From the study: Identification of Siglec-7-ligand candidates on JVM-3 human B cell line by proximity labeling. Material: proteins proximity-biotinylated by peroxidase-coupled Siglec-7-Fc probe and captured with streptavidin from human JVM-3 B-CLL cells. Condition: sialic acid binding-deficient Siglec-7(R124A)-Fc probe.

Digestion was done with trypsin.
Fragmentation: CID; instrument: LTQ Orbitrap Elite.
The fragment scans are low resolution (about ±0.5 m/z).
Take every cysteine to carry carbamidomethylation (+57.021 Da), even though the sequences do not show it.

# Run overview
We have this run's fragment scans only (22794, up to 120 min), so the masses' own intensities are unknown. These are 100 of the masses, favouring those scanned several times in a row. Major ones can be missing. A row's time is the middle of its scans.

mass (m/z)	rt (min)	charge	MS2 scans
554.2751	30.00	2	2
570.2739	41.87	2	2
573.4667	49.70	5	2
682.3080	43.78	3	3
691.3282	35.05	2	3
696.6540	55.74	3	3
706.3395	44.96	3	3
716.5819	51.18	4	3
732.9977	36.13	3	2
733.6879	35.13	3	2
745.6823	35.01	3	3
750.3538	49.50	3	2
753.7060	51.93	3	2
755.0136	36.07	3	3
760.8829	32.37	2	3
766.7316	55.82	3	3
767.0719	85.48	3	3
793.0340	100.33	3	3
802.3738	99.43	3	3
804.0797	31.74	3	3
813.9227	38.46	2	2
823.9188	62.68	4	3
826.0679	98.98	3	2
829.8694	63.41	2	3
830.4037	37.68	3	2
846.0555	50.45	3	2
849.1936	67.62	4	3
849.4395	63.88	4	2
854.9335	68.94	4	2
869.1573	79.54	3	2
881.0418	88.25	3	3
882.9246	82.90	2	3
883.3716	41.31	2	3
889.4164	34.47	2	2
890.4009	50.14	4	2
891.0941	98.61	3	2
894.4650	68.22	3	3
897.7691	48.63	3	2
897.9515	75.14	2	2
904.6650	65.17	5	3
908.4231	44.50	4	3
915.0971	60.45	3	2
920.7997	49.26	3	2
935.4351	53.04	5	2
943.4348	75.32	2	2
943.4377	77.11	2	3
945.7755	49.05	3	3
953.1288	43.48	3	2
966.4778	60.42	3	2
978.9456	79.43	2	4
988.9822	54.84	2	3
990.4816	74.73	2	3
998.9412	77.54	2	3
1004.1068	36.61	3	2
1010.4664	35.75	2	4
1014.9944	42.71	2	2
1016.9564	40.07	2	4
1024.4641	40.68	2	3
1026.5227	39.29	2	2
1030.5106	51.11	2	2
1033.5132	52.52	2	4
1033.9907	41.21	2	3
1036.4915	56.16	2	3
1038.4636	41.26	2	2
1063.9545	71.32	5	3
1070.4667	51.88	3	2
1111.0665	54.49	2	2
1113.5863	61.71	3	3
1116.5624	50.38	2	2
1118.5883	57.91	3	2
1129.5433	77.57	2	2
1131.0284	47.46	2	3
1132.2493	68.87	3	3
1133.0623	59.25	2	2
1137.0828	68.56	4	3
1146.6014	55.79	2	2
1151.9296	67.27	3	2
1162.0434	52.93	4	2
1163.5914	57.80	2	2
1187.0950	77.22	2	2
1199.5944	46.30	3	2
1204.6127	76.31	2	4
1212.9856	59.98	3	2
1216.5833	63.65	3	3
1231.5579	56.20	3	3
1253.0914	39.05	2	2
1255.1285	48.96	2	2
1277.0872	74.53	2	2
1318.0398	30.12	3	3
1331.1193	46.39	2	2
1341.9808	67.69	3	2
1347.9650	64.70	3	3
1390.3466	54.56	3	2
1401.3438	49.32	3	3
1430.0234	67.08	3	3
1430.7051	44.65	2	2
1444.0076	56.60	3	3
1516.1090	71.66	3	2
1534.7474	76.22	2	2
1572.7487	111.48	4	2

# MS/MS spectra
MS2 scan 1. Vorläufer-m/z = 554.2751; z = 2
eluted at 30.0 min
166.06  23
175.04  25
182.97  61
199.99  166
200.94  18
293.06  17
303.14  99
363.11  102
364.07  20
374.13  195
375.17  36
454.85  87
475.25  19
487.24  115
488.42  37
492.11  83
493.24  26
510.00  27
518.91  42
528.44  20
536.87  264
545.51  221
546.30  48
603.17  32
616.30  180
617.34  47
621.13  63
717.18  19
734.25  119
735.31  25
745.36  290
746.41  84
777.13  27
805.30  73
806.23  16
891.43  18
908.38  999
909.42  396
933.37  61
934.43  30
Peak labels: {"175.04": "y1", "303.14": "y2", "374.13": "y3", "487.24": "y4", "616.30": "y5", "745.36": "y6", "908.38": "y7", "454.85": "y7++", "518.91": "y8++", "199.99": "b2", "363.11": "b3", "492.11": "b4", "621.13": "b5", "734.25": "b6", "805.30": "b7", "933.37": "b8", "182.97": "b2-NH3", "603.17": "b5-H2O", "545.51": "precursor-H2O++", "364.07": "b3 isotope", "375.17": "y3 isotope", "488.42": "y4 isotope", "493.24": "b4 isotope", "617.34": "y5 isotope", "735.31": "b6 isotope", "746.41": "y6 isotope", "806.23": "b7 isotope", "909.42": "y7 isotope", "934.43": "b8 isotope"}
Top candidate: AQYEEIAQR (0.99)

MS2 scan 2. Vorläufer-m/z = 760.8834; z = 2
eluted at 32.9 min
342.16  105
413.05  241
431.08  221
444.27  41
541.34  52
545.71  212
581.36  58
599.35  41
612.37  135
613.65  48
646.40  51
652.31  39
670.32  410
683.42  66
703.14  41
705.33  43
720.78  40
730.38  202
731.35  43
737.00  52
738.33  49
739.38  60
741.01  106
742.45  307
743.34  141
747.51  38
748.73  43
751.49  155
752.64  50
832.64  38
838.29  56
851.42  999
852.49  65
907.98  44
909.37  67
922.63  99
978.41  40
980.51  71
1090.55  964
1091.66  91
Peak labels: {"444.27": "y4", "541.34": "y5", "612.37": "y6", "683.42": "y7", "851.42": "y9", "922.63": "y10", "1090.55": "y12", "545.71": "y12++", "431.08": "b4", "599.35": "b6", "670.32": "b7", "838.29": "b9", "909.37": "b10", "980.51": "b11", "342.16": "b3-H2O", "413.05": "b4-H2O", "652.31": "b7-H2O", "739.38": "a8", "852.49": "y9 isotope", "1091.66": "y12 isotope"}
Top candidate: (+42.01)-SETAPAAPAAAPPAEK (0.99)

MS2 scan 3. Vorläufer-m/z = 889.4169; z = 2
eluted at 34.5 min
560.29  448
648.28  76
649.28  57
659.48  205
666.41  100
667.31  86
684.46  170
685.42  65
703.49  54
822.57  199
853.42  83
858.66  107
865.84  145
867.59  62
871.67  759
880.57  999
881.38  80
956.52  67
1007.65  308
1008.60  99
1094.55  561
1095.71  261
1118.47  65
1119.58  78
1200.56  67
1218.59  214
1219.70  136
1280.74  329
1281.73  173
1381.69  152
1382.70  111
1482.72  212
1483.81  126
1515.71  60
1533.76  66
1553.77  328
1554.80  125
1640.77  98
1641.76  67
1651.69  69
Peak labels: {"560.29": "y6", "659.48": "y7", "822.57": "y8", "1007.65": "y10", "1094.55": "y11", "1280.74": "y12", "1381.69": "y13", "1482.72": "y14", "1553.77": "y15", "1640.77": "y16", "684.46": "b6", "956.52": "b9", "1119.58": "b10", "1218.59": "b11", "666.41": "b6-H2O", "1200.56": "b11-H2O", "1515.71": "b15-NH3", "880.57": "precursor-H2O++", "685.42": "b6 isotope", "1008.60": "y10 isotope", "1095.71": "y11 isotope", "1219.70": "b11 isotope", "1281.73": "y12 isotope", "1382.70": "y13 isotope", "1483.81": "y14 isotope", "1554.80": "y15 isotope", "1641.76": "y16 isotope"}
Top candidate: HSATTWSGQYVGGAEAR (0.99)

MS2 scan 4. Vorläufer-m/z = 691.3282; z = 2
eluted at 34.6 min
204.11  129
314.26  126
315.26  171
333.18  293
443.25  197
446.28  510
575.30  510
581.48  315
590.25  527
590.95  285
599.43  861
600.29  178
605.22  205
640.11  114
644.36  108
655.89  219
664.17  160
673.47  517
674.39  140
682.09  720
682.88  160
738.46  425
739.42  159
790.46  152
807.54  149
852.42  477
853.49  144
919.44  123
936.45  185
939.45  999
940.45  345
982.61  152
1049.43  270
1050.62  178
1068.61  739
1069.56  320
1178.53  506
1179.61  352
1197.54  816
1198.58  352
Peak labels: {"204.11": "y2", "333.18": "y3", "446.28": "y4", "575.30": "y5", "738.46": "y6", "852.42": "y7", "939.45": "y8", "1068.61": "y9", "1197.54": "y10", "599.43": "y10++", "655.89": "y11++", "314.26": "b3", "443.25": "b4", "644.36": "b6", "936.45": "b8", "1049.43": "b9", "1178.53": "b10", "315.26": "y3-H2O", "919.44": "b8-NH3", "682.09": "precursor-H2O++", "739.42": "y6 isotope", "853.49": "y7 isotope", "940.45": "y8 isotope", "1050.62": "b9 isotope", "1069.56": "y9 isotope", "1179.61": "b10 isotope", "1198.58": "y10 isotope"}
Top candidate: ALEESNYELEGK (0.99)

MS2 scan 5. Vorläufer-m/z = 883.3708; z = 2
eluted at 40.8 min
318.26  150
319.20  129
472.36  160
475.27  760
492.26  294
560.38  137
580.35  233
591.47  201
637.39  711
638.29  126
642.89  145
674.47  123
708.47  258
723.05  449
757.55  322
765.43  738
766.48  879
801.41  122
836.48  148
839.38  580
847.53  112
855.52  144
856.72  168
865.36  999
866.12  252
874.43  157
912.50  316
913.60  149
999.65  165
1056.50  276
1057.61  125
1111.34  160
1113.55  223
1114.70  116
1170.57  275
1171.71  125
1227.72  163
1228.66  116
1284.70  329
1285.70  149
Peak labels: {"319.20": "y3", "580.35": "y6", "637.39": "y7", "708.47": "y8", "765.43": "y9", "912.50": "y10", "999.65": "y11", "1056.50": "y12", "1113.55": "y13", "1170.57": "y14", "1227.72": "y15", "1284.70": "y16", "642.89": "y16++", "723.05": "y17++", "766.48": "y18++", "757.55": "y18-H2O++", "874.43": "precursor-H2O++", "638.29": "y7 isotope", "913.60": "y10 isotope", "1057.61": "y12 isotope", "1114.70": "y13 isotope", "1171.71": "y14 isotope", "1228.66": "y15 isotope", "1285.70": "y16 isotope"}
Top candidate: FSSCGGGGGSFGAGGGFGSR (0.99)

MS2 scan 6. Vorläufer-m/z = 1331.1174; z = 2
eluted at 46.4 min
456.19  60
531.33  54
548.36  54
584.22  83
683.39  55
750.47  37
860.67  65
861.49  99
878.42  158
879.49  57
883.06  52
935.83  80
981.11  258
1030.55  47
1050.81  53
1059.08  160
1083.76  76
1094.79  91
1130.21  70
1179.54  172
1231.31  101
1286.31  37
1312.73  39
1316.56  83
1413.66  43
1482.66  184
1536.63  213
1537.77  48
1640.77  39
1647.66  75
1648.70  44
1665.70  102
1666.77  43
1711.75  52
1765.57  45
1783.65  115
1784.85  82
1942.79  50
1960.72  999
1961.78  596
Peak labels: {"548.36": "y4", "750.47": "y6", "878.42": "y7", "1179.54": "y10", "1316.56": "y11", "1536.63": "y13", "1665.70": "y14", "883.06": "y15++", "1960.72": "y17", "981.11": "y17++", "1030.55": "y18++", "1059.08": "y19++", "1094.79": "y20++", "1130.21": "y21++", "1231.31": "y23++", "1482.66": "b15", "1783.65": "b18", "531.33": "y4-NH3", "861.49": "y7-NH3", "1647.66": "y14-H2O", "1942.79": "y17-H2O", "456.19": "b5-H2O", "584.22": "b7-H2O", "683.39": "b8-H2O", "1640.77": "a17", "1537.77": "y13 isotope", "1666.77": "y14 isotope", "1784.85": "b18 isotope", "1961.78": "y17 isotope"}
Top candidate: SIMAAAGVPVVEGYHGEDQSDQCLK (0.99)

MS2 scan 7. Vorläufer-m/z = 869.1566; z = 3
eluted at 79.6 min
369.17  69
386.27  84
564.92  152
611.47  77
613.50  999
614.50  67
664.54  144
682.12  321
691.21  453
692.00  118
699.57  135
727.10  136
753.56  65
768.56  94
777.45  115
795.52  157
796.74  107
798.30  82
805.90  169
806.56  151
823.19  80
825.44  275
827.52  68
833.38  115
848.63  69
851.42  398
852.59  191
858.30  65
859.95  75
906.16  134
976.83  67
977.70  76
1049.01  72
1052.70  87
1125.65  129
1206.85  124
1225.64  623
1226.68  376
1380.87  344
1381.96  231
Peak labels: {"564.92": "y12++", "1225.64": "y13", "613.50": "y13++", "727.10": "y15++", "805.90": "y17++", "906.16": "y19++", "1049.01": "y22++", "699.57": "y22+++", "795.52": "b8", "1052.70": "b11", "1380.87": "b14", "768.56": "y16-H2O++", "977.70": "b10-H2O", "682.12": "b14-H2O++", "827.52": "b17-H2O++", "369.17": "a4", "1125.65": "a12", "691.21": "b14++ or y14++", "777.45": "y16++ or b8-H2O", "1226.68": "y13 isotope", "1381.96": "b14 isotope"}
Top candidate: (+27.99)-IALALTAISLGTARPPPSMSAAGLAAR (0.35)

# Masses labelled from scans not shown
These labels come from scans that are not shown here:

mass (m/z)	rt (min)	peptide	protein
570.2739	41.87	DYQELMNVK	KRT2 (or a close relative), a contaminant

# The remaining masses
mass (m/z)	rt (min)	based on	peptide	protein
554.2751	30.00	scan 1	AQYEEIAQR	KRT2 (or a close relative), a contaminant
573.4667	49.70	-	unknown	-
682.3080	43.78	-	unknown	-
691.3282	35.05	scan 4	ALEESNYELEGK	KRT10 (or a close relative), a contaminant
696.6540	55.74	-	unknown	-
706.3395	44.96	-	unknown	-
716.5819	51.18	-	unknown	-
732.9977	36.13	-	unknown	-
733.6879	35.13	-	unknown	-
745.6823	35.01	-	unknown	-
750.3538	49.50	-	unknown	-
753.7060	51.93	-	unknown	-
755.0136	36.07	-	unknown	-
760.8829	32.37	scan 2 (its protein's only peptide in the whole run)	(+42.01)-SETAPAAPAAAPPAEK	H1-2 (rests on one peptide)
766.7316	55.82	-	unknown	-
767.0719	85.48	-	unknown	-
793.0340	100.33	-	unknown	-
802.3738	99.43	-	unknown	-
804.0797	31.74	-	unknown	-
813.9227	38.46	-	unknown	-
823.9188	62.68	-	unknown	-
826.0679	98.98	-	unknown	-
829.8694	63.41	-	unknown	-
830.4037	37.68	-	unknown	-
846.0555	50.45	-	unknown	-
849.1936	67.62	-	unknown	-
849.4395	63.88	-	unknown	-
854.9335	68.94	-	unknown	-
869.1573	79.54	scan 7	(+27.99)-IALALTAISLGTARPPPSMSAAGLAAR (only a guess)	SRRM2, if the peptide is right
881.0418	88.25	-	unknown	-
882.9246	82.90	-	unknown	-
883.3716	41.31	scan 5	FSSCGGGGGSFGAGGGFGSR	KRT1 (or a close relative), a contaminant
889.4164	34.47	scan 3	HSATTWSGQYVGGAEAR	Streptavidin (P22629) of Streptomyces avidinii, a contaminant
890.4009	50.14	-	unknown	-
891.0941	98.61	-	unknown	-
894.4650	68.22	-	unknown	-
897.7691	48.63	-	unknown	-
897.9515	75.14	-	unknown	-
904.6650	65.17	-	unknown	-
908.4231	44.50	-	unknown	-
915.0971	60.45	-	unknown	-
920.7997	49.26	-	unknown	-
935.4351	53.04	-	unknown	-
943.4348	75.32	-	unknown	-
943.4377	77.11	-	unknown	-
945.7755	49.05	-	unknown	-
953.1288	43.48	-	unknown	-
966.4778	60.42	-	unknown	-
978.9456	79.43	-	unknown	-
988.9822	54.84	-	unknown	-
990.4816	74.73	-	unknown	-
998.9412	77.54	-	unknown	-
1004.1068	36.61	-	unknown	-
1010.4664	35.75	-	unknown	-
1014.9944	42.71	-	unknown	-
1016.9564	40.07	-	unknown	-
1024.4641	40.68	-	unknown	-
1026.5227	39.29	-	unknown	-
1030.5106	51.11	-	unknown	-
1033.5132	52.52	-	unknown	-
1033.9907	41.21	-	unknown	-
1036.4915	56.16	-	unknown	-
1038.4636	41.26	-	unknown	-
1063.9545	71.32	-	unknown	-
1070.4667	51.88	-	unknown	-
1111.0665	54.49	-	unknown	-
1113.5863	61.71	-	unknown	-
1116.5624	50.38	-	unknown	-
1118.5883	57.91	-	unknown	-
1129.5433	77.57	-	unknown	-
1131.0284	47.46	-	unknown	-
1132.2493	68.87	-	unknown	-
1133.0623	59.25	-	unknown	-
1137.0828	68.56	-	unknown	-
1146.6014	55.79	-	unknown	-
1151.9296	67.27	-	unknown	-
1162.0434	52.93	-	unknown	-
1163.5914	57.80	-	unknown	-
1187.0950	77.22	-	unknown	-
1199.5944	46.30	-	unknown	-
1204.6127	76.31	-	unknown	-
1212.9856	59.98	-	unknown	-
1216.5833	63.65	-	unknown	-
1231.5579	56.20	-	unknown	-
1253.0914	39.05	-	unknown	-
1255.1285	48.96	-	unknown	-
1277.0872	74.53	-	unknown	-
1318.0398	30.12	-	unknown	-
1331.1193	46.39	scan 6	SIMAAAGVPVVEGYHGEDQSDQCLK	MCCC1
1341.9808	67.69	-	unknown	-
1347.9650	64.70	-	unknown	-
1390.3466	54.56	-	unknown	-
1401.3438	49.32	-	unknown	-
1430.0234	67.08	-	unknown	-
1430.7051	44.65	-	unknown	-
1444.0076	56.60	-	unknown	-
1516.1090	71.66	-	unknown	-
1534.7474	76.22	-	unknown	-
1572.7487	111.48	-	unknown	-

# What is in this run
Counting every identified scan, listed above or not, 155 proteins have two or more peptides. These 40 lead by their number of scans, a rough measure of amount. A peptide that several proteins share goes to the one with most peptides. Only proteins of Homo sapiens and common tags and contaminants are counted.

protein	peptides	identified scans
Streptavidin (P22629, Streptomyces avidinii), a common contaminant	52	1146
Trypsin (P00761, Sus scrofa), a common contaminant	24	111
Albumin (ALB, P02769, Bos taurus), a common contaminant	51	110
Keratin, type II cytoskeletal 1 (KRT1, P04264), a common contaminant	40	101
Keratin, type I cytoskeletal 10 (KRT10, P13645), a common contaminant	33	74
Methylcrotonoyl-CoA carboxylase subunit alpha, mitochondrial (MCCC1, Q96RQ3)	31	65
Large ribosomal subunit protein eL43 (RPL37A, P61513)	11	58
Keratin, type I cytoskeletal 9 (KRT9, P35527), a common contaminant	29	55
Keratin, type II cytoskeletal 2 epidermal (KRT2, P35908), a common contaminant	30	44
Myb-binding protein 1A (MYBBP1A, Q9BQG0)	33	43
Serine/arginine repetitive matrix protein 1 (SRRM1, Q8IYB3)	17	33
ATP-dependent RNA helicase DDX18 (DDX18, Q9NVP1)	25	32
Large ribosomal subunit protein eL36 (RPL36, Q9Y3U8)	7	28
Large ribosomal subunit protein uL29 (RPL35, P42766)	7	27
Propionyl-CoA carboxylase alpha chain, mitochondrial (PCCA, P05165)	21	26
Cell growth-regulating nucleolar protein (LYAR, Q9NX58)	14	25
Large ribosomal subunit protein eL13 (RPL13, P26373)	11	25
Large ribosomal subunit protein eL19 (RPL19, P84098)	9	25
Gamma-interferon-inducible protein 16 (IFI16, Q16666)	20	24
Large ribosomal subunit protein eL6 (RPL6, Q02878)	12	24
Large ribosomal subunit protein uL23 (RPL23A, P62750)	10	24
Large ribosomal subunit protein uL24 (RPL26, P61254)	10	24
Serine/arginine repetitive matrix protein 2 (SRRM2, Q9UQ35)	19	23
Large ribosomal subunit protein eL32 (RPL32, P62910)	9	21
Elongin-A (ELOA, Q14241)	15	20
RRP12-like protein (RRP12, Q5JTH9)	15	20
Tubulin beta chain (TUBB, P07437)	15	19
AP-3 complex subunit delta-1 (AP3D1, O14617)	14	19
Tubulin alpha-1B chain (TUBA1B, P68363) (or a close relative)	12	18
Large ribosomal subunit protein uL2 (RPL8, P62917)	11	18
Large ribosomal subunit protein eL27 (RPL27, P61353)	7	18
Guanine nucleotide-binding protein-like 3 (GNL3, Q9BVP2)	13	17
Keratin, type I cytoskeletal 14 (KRT14, P02533), a common contaminant	12	17
DNA topoisomerase 1 (TOP1, P11387)	12	17
Hornerin (HRNR, Q86YZ3), a common contaminant	10	17
pre-rRNA 2'-O-ribose RNA methyltransferase FTSJ3 (FTSJ3, Q8IY81)	14	16
Actin, cytoplasmic 2 (ACTG1, P63261) (or a close relative)	12	16
Histone H1.4 (H1-4, P10412)	6	16
Keratin, type II cytoskeletal 5 (KRT5, P13647), a common contaminant	14	15
Ribosomal RNA processing protein 1 homolog B (RRP1B, Q14684)	12	15